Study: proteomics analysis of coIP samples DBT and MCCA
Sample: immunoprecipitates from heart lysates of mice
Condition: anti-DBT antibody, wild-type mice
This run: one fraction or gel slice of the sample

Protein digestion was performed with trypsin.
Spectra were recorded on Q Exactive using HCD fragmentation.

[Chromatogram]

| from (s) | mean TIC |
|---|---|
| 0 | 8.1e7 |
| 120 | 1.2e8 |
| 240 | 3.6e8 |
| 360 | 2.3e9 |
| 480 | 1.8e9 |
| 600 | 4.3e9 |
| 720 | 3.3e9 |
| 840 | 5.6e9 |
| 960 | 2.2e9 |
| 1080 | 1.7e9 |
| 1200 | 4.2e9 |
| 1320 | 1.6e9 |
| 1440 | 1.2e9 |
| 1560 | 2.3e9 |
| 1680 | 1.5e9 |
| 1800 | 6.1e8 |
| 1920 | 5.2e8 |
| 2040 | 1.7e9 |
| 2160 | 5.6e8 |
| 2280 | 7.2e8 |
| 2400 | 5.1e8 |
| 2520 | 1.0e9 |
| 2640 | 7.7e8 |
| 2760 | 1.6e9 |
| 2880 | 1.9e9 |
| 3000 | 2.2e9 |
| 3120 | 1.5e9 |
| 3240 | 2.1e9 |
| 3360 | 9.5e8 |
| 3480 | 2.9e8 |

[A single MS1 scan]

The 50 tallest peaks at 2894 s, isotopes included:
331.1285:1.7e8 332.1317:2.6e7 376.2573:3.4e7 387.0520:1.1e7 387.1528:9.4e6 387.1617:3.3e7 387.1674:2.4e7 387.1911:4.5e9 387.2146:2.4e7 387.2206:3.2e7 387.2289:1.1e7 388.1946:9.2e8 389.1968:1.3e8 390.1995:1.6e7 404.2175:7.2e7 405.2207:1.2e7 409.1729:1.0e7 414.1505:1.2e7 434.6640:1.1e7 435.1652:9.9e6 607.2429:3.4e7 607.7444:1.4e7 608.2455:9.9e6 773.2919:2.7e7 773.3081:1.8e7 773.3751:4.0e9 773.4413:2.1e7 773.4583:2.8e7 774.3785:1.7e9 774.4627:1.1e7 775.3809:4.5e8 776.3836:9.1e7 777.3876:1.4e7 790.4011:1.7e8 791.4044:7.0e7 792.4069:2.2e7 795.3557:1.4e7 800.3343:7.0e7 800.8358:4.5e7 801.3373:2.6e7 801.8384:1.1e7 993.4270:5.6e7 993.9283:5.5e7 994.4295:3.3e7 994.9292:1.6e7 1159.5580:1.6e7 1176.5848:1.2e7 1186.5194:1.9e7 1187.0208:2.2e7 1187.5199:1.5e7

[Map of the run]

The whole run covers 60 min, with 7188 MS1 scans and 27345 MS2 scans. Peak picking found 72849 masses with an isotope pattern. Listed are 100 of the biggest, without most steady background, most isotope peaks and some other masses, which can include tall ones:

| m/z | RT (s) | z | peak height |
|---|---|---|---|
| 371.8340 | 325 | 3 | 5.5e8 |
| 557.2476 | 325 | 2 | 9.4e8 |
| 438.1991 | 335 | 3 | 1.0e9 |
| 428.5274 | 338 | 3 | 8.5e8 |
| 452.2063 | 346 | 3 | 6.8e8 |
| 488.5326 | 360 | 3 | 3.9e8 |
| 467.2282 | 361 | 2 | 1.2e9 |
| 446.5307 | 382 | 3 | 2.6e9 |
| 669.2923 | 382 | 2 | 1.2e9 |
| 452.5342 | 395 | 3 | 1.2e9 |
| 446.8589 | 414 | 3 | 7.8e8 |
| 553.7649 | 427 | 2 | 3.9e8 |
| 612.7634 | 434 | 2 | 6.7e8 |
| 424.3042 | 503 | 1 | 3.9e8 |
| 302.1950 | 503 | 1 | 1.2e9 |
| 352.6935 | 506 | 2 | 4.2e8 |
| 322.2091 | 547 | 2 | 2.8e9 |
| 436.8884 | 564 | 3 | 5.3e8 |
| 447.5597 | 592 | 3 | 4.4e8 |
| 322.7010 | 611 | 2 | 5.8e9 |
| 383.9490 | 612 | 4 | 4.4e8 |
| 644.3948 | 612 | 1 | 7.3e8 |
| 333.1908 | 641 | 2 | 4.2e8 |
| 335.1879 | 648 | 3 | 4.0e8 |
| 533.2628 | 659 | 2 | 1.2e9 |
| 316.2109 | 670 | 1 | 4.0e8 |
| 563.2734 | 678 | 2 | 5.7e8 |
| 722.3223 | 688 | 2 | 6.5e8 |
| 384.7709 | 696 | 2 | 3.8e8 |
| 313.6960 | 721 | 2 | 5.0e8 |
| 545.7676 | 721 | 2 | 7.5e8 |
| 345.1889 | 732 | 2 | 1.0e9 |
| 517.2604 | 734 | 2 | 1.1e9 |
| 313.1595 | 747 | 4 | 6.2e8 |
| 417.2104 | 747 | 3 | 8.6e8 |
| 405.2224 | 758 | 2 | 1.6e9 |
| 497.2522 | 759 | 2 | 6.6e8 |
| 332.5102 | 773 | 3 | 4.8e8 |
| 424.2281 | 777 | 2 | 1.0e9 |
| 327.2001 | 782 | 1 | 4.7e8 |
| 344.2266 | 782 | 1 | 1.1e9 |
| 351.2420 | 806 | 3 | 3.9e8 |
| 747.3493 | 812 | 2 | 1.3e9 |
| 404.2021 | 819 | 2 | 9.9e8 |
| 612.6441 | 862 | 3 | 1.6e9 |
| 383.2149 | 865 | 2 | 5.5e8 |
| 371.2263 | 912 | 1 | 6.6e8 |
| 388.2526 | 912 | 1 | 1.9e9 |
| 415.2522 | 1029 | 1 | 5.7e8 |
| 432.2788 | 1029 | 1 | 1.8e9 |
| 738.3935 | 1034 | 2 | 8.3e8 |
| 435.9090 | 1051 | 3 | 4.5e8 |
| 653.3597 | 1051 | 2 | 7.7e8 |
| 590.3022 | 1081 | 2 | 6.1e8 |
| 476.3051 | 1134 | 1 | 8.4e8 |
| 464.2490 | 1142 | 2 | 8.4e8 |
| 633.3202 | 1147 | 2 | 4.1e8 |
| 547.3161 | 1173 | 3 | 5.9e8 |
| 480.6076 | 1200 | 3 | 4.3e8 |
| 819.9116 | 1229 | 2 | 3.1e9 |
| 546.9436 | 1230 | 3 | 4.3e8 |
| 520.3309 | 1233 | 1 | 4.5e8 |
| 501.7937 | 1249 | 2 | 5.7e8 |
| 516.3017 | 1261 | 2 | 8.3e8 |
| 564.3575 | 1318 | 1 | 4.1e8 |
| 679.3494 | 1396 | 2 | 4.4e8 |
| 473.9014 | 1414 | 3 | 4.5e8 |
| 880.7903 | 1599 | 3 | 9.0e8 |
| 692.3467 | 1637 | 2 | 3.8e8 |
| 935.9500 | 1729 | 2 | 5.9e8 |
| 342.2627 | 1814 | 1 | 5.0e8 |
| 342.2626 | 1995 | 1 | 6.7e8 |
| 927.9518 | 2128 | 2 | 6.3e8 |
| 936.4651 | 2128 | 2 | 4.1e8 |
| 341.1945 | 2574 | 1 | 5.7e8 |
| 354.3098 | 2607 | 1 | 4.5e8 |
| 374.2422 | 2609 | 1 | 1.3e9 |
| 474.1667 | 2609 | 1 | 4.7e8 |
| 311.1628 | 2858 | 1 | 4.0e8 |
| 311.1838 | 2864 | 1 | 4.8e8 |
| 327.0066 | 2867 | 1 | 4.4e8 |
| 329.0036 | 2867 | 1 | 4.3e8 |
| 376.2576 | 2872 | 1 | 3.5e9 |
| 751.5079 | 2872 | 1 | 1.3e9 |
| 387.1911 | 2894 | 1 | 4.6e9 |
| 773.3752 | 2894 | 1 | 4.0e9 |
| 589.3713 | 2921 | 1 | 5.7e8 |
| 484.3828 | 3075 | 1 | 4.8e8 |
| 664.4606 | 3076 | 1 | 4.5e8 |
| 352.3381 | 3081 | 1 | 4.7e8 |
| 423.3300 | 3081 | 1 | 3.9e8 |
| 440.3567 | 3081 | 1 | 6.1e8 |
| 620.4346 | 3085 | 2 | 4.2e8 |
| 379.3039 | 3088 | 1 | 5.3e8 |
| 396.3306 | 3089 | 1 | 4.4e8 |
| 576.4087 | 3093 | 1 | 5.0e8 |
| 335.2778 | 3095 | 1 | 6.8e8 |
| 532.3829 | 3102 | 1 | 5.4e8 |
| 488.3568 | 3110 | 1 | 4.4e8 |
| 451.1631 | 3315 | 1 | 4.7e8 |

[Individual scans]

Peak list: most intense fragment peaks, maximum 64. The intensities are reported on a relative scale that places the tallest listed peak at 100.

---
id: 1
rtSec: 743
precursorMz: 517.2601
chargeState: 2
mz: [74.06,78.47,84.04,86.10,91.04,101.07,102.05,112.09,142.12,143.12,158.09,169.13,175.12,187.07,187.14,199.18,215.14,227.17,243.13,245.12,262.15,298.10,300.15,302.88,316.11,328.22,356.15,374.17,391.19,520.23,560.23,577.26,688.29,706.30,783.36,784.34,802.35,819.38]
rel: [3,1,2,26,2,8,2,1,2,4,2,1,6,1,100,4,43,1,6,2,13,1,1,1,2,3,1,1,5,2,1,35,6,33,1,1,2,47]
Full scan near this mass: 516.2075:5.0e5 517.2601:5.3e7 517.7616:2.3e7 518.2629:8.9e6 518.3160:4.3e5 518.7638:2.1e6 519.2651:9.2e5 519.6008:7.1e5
Possible sequences: {"TLLEGEESR": "almost certain, 99%"}
From: Keratin, type II cytoskeletal 1 (KRT1, P04264, Homo sapiens) (or a close relative), a common contaminant
Peak annotations: {"a1": 74.06, "immonium E-H2O": 84.04, "immonium L/I": 86.10, "immonium E": 102.05, "immonium R-NH3": 112.09, "y1-NH3": 158.09, "y1": 175.12, "internal EG": 187.07, "a2": 187.14, "internal LL-CO": 199.18, "b2": 215.14, "internal LL": 227.17, "internal LE": 243.13, "y2-NH3": 245.12, "y2": 262.15, "internal EGE-H2O": 298.10, "internal LEG": 300.15, "internal EGE": 316.11, "b3": 328.22, "y3-NH3": 374.17, "y3": 391.19, "y4": 520.23, "y5-NH3": 560.23, "y5": 577.26, "y6-H2O": 688.29, "y6": 706.30, "y7-NH3": 802.35, "y7": 819.38}

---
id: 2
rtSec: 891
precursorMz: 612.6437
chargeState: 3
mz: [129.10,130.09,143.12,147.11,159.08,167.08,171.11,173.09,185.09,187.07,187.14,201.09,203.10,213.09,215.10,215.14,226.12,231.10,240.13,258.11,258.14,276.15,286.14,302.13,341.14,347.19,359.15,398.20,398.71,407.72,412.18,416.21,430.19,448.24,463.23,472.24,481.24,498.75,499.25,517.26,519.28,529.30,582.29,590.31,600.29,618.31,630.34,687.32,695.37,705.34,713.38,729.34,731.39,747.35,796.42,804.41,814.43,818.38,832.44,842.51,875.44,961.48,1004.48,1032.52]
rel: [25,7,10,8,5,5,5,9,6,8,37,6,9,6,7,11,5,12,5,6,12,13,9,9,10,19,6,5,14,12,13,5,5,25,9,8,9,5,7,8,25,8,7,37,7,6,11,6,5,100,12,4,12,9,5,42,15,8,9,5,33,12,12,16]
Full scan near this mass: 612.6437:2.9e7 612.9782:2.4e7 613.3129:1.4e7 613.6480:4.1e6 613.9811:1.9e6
Possible sequences: {"TLKGETTTEAVDAATAEK": "almost certain, 99%"}
From: Immunoglobulin G-binding protein G (spg, P06654, Streptococcus sp.), a common contaminant
Peak annotations: {"y1-H2O": 129.10, "y1-NH3": 130.09, "internal AV-CO": 143.12, "y1": 147.11, "internal GE-CO": 159.08, "internal AV": 171.11, "internal AT": 173.09, "internal TT-H2O": 185.09, "internal GE": 187.07, "a2": 187.14, "internal EA": 201.09, "internal TT": 203.10, "internal ET-H2O": 213.09, "internal VD": 215.10, "b2": 215.14, "internal ET": 231.10, "internal DAA": 258.11, "y2-H2O": 258.14, "y2": 276.15, "internal AVD": 286.14, "internal TEA": 302.13, "y3": 347.19, "internal DAAT": 359.15, "b8-H2O 2+": 407.72, "internal KGET": 416.21, "y4": 448.24, "b9-H2O 2+": 472.24, "b9 2+": 481.24, "y5": 519.28, "b5": 529.30, "y6": 590.31, "b6": 630.34, "y7-H2O": 687.32, "y7": 705.34, "b7-H2O": 713.38, "b7": 731.39, "y15 2+": 747.35, "y8": 804.41, "b8-H2O": 814.43, "b8": 832.44, "y9": 875.44, "b9": 961.48, "y10": 1004.48, "b10": 1032.52}

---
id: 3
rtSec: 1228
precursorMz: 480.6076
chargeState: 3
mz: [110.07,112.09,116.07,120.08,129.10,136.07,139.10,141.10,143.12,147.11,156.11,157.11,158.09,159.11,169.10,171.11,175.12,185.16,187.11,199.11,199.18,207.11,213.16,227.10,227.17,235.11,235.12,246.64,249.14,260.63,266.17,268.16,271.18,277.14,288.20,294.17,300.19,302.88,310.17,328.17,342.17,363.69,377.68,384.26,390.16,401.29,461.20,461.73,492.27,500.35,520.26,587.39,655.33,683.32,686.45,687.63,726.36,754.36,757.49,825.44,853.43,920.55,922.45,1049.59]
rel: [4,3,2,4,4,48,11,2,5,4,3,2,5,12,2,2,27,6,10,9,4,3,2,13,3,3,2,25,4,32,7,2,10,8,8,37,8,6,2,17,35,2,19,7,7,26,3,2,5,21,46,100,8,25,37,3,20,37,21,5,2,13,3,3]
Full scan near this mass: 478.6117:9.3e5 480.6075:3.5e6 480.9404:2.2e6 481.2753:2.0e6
Possible sequences: {"RHPEYAVSVLLR": "almost certain, 99%"}
From: Albumin (ALB, P02769, Bos taurus), a common contaminant
Peak annotations: {"immonium H": 110.07, "immonium R-NH3": 112.09, "immonium Y": 136.07, "internal AV-CO": 143.12, "y1-H2O": 157.11, "y1-NH3": 158.09, "internal AV": 171.11, "y1": 175.12, "internal VL-CO": 185.16, "b3-H2O 2+": 187.11, "internal PE-CO": 199.11, "internal LL-CO": 199.18, "internal YA-CO": 207.11, "internal VL": 213.16, "internal PE": 227.10, "internal LL": 227.17, "internal YA": 235.11, "internal HP": 235.12, "b4 2+": 260.63, "a2": 266.17, "y2-NH3": 271.18, "b2-NH3": 277.14, "y2": 288.20, "b2": 294.17, "internal SVL": 300.19, "b5 2+": 342.17, "b6 2+": 377.68, "y3-NH3": 384.26, "internal PEY": 390.16, "y3": 401.29, "internal PEYA": 461.20, "b8-H2O 2+": 461.73, "a4": 492.27, "y4": 500.35, "b4": 520.26, "y5": 587.39, "a5": 655.33, "b5": 683.32, "y6": 686.45, "a6": 726.36, "b6": 754.36, "y7": 757.49, "a7": 825.44, "b7": 853.43, "y8": 920.55, "b8-H2O": 922.45, "y9": 1049.59}

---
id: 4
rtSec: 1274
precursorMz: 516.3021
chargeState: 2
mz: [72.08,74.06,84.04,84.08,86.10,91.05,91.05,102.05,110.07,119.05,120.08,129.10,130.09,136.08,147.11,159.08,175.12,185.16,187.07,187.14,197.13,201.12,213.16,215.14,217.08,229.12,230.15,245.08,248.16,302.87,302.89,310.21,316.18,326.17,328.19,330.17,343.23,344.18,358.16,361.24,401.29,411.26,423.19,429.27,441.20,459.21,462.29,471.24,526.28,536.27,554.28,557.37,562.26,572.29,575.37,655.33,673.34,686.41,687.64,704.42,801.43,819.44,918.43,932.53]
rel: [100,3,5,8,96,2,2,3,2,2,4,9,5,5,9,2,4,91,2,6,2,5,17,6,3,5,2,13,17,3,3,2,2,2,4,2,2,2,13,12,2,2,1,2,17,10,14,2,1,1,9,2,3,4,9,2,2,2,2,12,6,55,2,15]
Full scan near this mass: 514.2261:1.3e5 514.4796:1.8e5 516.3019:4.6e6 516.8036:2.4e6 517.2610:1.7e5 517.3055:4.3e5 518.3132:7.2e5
Possible sequences: {"VLDELTLTK": "almost certain, 99%"}
From: Keratin, type I cytoskeletal 10 (KRT10, P13645, Homo sapiens) (or a close relative), a common contaminant
Peak annotations: {"immonium V": 72.08, "immonium T": 74.06, "immonium E-H2O": 84.04, "immonium K-NH3": 84.08, "immonium L/I": 86.10, "immonium E": 102.05, "y1-H2O": 129.10, "y1-NH3": 130.09, "y1": 147.11, "a2": 185.16, "internal LT-CO": 187.14, "internal LT-H2O": 197.13, "internal LD-CO": 201.12, "b2": 213.16, "internal LT": 215.14, "internal DE-CO": 217.08, "internal LD": 229.12, "y2-H2O": 230.15, "internal DE": 245.08, "y2": 248.16, "internal TLT": 316.18, "internal ELT-H2O": 326.17, "b3": 328.19, "y3-H2O": 343.23, "internal ELT": 344.18, "internal LDE": 358.16, "y3": 361.24, "internal LTLT": 429.27, "internal DELT": 459.21, "y4": 462.29, "internal LDEL": 471.24, "y5-H2O": 557.37, "y5": 575.37, "y6-H2O": 686.41, "y6": 704.42, "y7-H2O": 801.43, "y7": 819.44, "y8": 932.53}

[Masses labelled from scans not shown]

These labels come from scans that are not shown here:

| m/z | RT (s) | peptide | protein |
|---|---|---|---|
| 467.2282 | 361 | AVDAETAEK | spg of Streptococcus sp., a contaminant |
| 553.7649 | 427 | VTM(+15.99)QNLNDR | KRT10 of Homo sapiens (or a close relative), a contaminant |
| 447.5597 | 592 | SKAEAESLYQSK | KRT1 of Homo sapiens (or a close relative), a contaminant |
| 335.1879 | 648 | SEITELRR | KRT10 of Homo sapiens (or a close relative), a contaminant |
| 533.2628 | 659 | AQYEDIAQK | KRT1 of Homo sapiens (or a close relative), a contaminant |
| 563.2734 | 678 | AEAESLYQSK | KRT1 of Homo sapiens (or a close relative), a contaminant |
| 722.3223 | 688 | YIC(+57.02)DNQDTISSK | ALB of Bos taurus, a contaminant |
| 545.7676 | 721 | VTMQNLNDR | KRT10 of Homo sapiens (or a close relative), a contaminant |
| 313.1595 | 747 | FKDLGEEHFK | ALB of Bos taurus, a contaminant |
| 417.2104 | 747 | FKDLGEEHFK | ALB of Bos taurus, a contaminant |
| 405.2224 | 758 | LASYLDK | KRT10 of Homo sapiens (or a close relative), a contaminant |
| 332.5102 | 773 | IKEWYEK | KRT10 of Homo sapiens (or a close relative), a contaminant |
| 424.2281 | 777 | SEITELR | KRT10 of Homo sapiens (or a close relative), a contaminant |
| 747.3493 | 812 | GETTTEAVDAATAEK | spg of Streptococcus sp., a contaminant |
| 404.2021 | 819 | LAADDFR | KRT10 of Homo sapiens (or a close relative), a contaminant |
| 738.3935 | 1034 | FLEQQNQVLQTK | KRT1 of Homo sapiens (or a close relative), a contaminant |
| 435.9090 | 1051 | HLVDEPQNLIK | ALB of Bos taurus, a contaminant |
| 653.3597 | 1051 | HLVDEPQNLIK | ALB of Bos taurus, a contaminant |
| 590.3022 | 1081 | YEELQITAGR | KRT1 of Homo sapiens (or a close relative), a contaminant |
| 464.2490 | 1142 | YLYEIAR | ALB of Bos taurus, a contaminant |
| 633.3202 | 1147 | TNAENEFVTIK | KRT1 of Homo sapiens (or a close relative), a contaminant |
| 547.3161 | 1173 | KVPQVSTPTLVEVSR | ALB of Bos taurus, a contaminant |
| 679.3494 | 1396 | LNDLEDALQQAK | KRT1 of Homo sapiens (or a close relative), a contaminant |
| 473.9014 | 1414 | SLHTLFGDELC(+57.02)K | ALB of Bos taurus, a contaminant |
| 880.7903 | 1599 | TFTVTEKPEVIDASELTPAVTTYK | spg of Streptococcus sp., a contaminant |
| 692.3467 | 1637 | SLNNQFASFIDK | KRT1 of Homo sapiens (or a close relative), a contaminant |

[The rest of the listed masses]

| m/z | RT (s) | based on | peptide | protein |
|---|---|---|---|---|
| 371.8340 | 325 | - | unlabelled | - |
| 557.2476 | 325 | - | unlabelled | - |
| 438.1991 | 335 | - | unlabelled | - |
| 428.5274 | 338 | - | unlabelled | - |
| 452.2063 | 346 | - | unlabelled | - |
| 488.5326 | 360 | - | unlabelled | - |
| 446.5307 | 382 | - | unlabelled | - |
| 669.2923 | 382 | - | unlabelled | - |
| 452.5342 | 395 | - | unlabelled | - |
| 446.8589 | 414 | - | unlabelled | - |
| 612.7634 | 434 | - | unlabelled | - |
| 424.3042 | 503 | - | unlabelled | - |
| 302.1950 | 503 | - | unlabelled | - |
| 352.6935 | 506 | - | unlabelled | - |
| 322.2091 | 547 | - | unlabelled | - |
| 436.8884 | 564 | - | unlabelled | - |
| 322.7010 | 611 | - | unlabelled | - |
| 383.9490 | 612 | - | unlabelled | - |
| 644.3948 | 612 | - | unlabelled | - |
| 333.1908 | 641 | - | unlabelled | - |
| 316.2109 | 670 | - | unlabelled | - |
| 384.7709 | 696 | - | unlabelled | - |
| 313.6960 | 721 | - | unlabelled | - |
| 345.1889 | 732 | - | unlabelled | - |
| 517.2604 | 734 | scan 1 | TLLEGEESR | KRT1 of Homo sapiens (or a close relative), a contaminant |
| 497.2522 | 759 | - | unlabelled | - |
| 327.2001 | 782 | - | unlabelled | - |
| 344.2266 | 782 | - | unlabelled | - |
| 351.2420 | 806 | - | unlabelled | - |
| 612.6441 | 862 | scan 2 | TLKGETTTEAVDAATAEK | spg of Streptococcus sp., a contaminant |
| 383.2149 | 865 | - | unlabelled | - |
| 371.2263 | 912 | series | probably a PEG-type polymer or detergent, one of a series 44.026 Da apart in neutral mass | - |
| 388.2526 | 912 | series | probably a PEG-type polymer or detergent, one of a series 44.026 Da apart in neutral mass | - |
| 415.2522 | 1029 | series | probably a PEG-type polymer or detergent, one of a series 44.026 Da apart in neutral mass | - |
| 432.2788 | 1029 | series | probably a PEG-type polymer or detergent, one of a series 44.026 Da apart in neutral mass | - |
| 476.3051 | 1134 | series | probably a PEG-type polymer or detergent, one of a series 44.026 Da apart in neutral mass | - |
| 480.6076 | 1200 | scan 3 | RHPEYAVSVLLR | ALB of Bos taurus, a contaminant |
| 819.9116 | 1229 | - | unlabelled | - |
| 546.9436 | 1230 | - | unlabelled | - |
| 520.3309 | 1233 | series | probably a PEG-type polymer or detergent, one of a series 44.026 Da apart in neutral mass | - |
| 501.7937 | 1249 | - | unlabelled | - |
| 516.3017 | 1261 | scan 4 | VLDELTLTK | KRT10 of Homo sapiens (or a close relative), a contaminant |
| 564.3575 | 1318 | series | probably a PEG-type polymer or detergent, one of a series 44.026 Da apart in neutral mass | - |
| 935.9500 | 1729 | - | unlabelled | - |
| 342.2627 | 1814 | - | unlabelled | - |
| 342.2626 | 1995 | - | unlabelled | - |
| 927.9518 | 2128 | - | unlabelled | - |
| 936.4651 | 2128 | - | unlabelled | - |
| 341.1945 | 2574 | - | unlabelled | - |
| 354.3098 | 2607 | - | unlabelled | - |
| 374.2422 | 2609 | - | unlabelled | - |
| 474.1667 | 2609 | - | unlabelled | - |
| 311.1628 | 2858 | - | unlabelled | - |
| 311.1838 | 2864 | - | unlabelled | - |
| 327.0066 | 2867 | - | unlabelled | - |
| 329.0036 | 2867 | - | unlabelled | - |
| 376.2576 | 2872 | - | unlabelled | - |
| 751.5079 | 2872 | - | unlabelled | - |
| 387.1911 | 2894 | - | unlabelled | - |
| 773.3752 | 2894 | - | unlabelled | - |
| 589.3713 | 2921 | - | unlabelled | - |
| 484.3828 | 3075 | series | probably a PEG-type polymer or detergent, one of a series 44.026 Da apart in neutral mass | - |
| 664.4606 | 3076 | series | probably a PEG-type polymer or detergent, one of a series 44.026 Da apart in neutral mass | - |
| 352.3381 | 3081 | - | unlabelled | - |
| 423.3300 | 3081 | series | probably a PEG-type polymer or detergent, one of a series 44.026 Da apart in neutral mass | - |
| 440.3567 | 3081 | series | probably a PEG-type polymer or detergent, one of a series 44.026 Da apart in neutral mass | - |
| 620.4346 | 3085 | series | probably a PEG-type polymer or detergent, one of a series 44.026 Da apart in neutral mass | - |
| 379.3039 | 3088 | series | probably a PEG-type polymer or detergent, one of a series 44.026 Da apart in neutral mass | - |
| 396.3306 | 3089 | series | probably a PEG-type polymer or detergent, one of a series 44.026 Da apart in neutral mass | - |
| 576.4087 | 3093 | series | probably a PEG-type polymer or detergent, one of a series 44.026 Da apart in neutral mass | - |
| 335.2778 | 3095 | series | probably a PEG-type polymer or detergent, one of a series 44.026 Da apart in neutral mass | - |
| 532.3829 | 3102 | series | probably a PEG-type polymer or detergent, one of a series 44.026 Da apart in neutral mass | - |
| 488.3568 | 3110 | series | probably a PEG-type polymer or detergent, one of a series 44.026 Da apart in neutral mass | - |
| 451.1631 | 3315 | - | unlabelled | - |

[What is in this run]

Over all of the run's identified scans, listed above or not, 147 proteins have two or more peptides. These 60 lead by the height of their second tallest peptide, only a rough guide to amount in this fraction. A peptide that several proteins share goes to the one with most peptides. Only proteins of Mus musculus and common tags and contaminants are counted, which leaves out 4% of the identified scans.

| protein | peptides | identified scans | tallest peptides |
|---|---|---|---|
| Immunoglobulin G-binding protein G (spg, P06654, Streptococcus sp.), a common contaminant | 17 | 237 | 1.6e9 1.3e9 1.2e9 |
| Albumin (ALB, P02769, Bos taurus), a common contaminant | 73 | 395 | 1.8e9 1.1e9 9.5e8 |
| Keratin, type II cytoskeletal 1 (KRT1, P04264, Homo sapiens), a common contaminant | 62 | 315 | 1.2e9 1.1e9 1.0e9 |
| Keratin, type I cytoskeletal 10 (KRT10, P13645, Homo sapiens), a common contaminant | 39 | 195 | 1.6e9 1.0e9 9.9e8 |
| Keratin, type II cytoskeletal 2 epidermal (KRT2, P35908, Homo sapiens), a common contaminant | 44 | 112 | 2.8e8 2.4e8 2.2e8 |
| Keratin, type I cytoskeletal 9 (KRT9, P35527, Homo sapiens), a common contaminant | 38 | 133 | 2.5e8 1.8e8 1.8e8 |
| Trypsin (P00761, Sus scrofa), a common contaminant | 5 | 68 | 5.0e9 8.5e7 1.5e7 |
| Keratin, type II cytoskeletal 5 (KRT5, P13647, Homo sapiens), a common contaminant | 35 | 56 | 7.9e7 7.7e7 7.1e7 |
| Keratin, type I cytoskeletal 14 (KRT14, P02533, Homo sapiens), a common contaminant | 30 | 55 | 5.1e7 4.9e7 4.6e7 |
| Hornerin (HRNR, Q86YZ3, Homo sapiens), a common contaminant | 15 | 27 | 5.3e7 2.4e7 1.0e7 |
| ADP/ATP translocase 1 (Slc25a4, P48962) | 16 | 22 | 3.5e7 2.0e7 1.7e7 |
| Albumin (ALB, P02768, Homo sapiens), a common contaminant | 4 | 7 | 2.9e7 2.0e7 5.4e6 |
| Myosin-6 (Myh6, Q02566) | 88 | 119 | 1.8e7 1.7e7 1.7e7 |
| Keratin, type II cytoskeletal 6A (KRT6A, P02538, Homo sapiens), a common contaminant | 19 | 23 | 1.7e7 1.4e7 1.3e7 |
| Keratin, type II cuticular Hb5 (Krt85, Q9Z2T6), a common contaminant | 13 | 14 | 2.1e7 1.4e7 1.2e7 |
| Titin (Ttn, A2ASS6) | 650 | 745 | 1.3e7 1.3e7 1.3e7 |
| Basement membrane-specific heparan sulfate proteoglycan core protein (Hspg2, Q05793) | 69 | 83 | 1.4e7 1.3e7 1.0e7 |
| Serotransferrin (TF, Q29443, Bos taurus), a common contaminant | 30 | 38 | 2.1e7 1.3e7 1.3e7 |
| Desmoplakin (Dsp, E9Q557) | 70 | 78 | 1.3e7 1.2e7 1.1e7 |
| Lipoamide acyltransferase component of branched-chain alpha-keto acid dehydrogenase complex, mitochondrial (Dbt, P53395) | 21 | 28 | 1.5e7 1.2e7 1.1e7 |
| Filaggrin-2 (FLG2, Q5D862, Homo sapiens), a common contaminant | 14 | 16 | 1.5e7 1.1e7 4.4e6 |
| trypsin (Try10, Q792Z1) | 2 | 8 | 1.1e7 1.1e7 |
| Heterogeneous nuclear ribonucleoprotein U (Hnrnpu, Q8VEK3) | 18 | 21 | 9.9e6 9.7e6 5.1e6 |
| Keratin, type I cytoskeletal 16 (KRT16, P08779, Homo sapiens), a common contaminant | 10 | 19 | 1.1e7 7.6e6 6.5e6 |
| Keratin, type I cytoskeletal 17 (KRT17, Q04695, Homo sapiens), a common contaminant | 4 | 4 | 7.6e6 7.5e6 2.5e6 |
| Actin, aortic smooth muscle (Acta2, P62737) (or a close relative) | 8 | 9 | 1.1e7 7.4e6 3.4e6 |
| Sarcoplasmic/endoplasmic reticulum calcium ATPase 2 (Atp2a2, O55143) | 29 | 43 | 9.4e6 6.5e6 6.3e6 |
| ATP synthase F(1) complex subunit alpha, mitochondrial (Atp5f1a, Q03265) | 18 | 19 | 6.5e6 6.5e6 6.2e6 |
| Obscurin (Obscn, A2AAJ9) | 20 | 22 | 9.2e6 5.2e6 2.7e6 |
| Keratin, type II cytoskeletal 6B (KRT6B, P04259, Homo sapiens), a common contaminant | 4 | 6 | 1.0e7 4.9e6 1.8e6 |
| Junction plakoglobin (Jup, Q02257) | 15 | 20 | 5.3e6 4.7e6 4.1e6 |
| Keratin, type I cytoskeletal 17 (Krt17, Q9QWL7), a common contaminant | 7 | 9 | 7.9e6 4.7e6 3.6e6 |
| Alpha-1-antiproteinase (SERPINA1, P34955, Bos taurus), a common contaminant | 9 | 10 | 5.9e6 4.6e6 3.2e6 |
| Laminin subunit alpha-2 (Lama2, Q60675) | 23 | 23 | 6.2e6 4.3e6 3.6e6 |
| Transthyretin (TTR, O46375, Bos taurus), a common contaminant | 5 | 5 | 7.1e6 4.3e6 4.0e6 |
| Desmoglein-1 (DSG1, Q02413, Homo sapiens), a common contaminant | 16 | 18 | 7.8e6 4.2e6 3.8e6 |
| ATP-dependent RNA helicase A (Dhx9, O70133) | 19 | 23 | 4.3e6 4.1e6 3.6e6 |
| Ubiquitin-ribosomal protein eS31 fusion protein (Rps27a, P62983) (or a close relative) | 4 | 4 | 9.1e6 4.0e6 3.4e6 |
| Filamin-C (Flnc, Q8VHX6) | 41 | 43 | 6.1e6 3.8e6 3.6e6 |
| Complement C4-B (C4b, P01029) | 8 | 9 | 5.0e6 3.8e6 1.9e6 |
| Histone H1.4 (H1-4, P43274) | 5 | 6 | 4.1e6 3.6e6 2.9e6 |
| Heterogeneous nuclear ribonucleoprotein L (Hnrnpl, Q8R081) | 13 | 14 | 3.6e6 3.5e6 3.5e6 |
| Antithrombin-III (SERPINC1, P41361, Bos taurus), a common contaminant | 7 | 7 | 3.7e6 3.5e6 2.7e6 |
| ATP synthase F(1) complex catalytic subunit beta, mitochondrial (Atp5f1b, P56480) | 13 | 16 | 3.4e6 3.2e6 2.5e6 |
| Isocitrate dehydrogenase [NADP], mitochondrial (Idh2, P54071) | 8 | 9 | 4.7e6 3.1e6 3.0e6 |
| Alpha-2-HS-glycoprotein (AHSG, P12763, Bos taurus), a common contaminant | 3 | 3 | 3.5e6 3.1e6 2.9e6 |
| E3 ubiquitin-protein ligase UBR5 (Ubr5, Q80TP3) | 23 | 24 | 3.7e6 3.0e6 2.9e6 |
| Annexin A2 (Anxa2, P07356) | 6 | 7 | 4.2e6 3.0e6 1.2e6 |
| Plectin (Plec, Q9QXS1) | 19 | 19 | 4.0e6 2.9e6 1.8e6 |
| Large ribosomal subunit protein eL15 (Rpl15, Q9CZM2) | 3 | 3 | 3.5e6 2.9e6 8.2e5 |
| Alpha-2-macroglobulin (A2M, Q7SIH1, Bos taurus), a common contaminant | 19 | 19 | 3.3e6 2.8e6 2.8e6 |
| Large ribosomal subunit protein uL3-like (Rpl3l, E9PWZ3) | 8 | 8 | 6.6e6 2.8e6 2.2e6 |
| Ryanodine receptor 2 (Ryr2, E9Q401) | 45 | 48 | 4.1e6 2.7e6 2.7e6 |
| Cytoplasmic dynein 1 heavy chain 1 (Dync1h1, Q9JHU4) | 43 | 44 | 3.5e6 2.7e6 2.7e6 |
| Heterogeneous nuclear ribonucleoproteins A2/B1 (Hnrnpa2b1, O88569) | 7 | 7 | 4.3e6 2.7e6 2.6e6 |
| Glycogen debranching enzyme (Agl, F8VPN4) | 15 | 15 | 2.9e6 2.6e6 1.7e6 |
| Laminin subunit gamma-1 (Lamc1, P02468) | 11 | 11 | 3.1e6 2.6e6 1.7e6 |
| Collagen alpha-1(I) chain (Col1a1, P11087) | 6 | 6 | 4.6e6 2.6e6 2.0e6 |
| Keratin, type I cytoskeletal 13 (Krt13, P08730), a common contaminant | 2 | 2 | 9.3e6 2.6e6 |
| Glyceraldehyde-3-phosphate dehydrogenase (Gapdh, P16858) | 8 | 9 | 1.1e7 2.5e6 1.9e6 |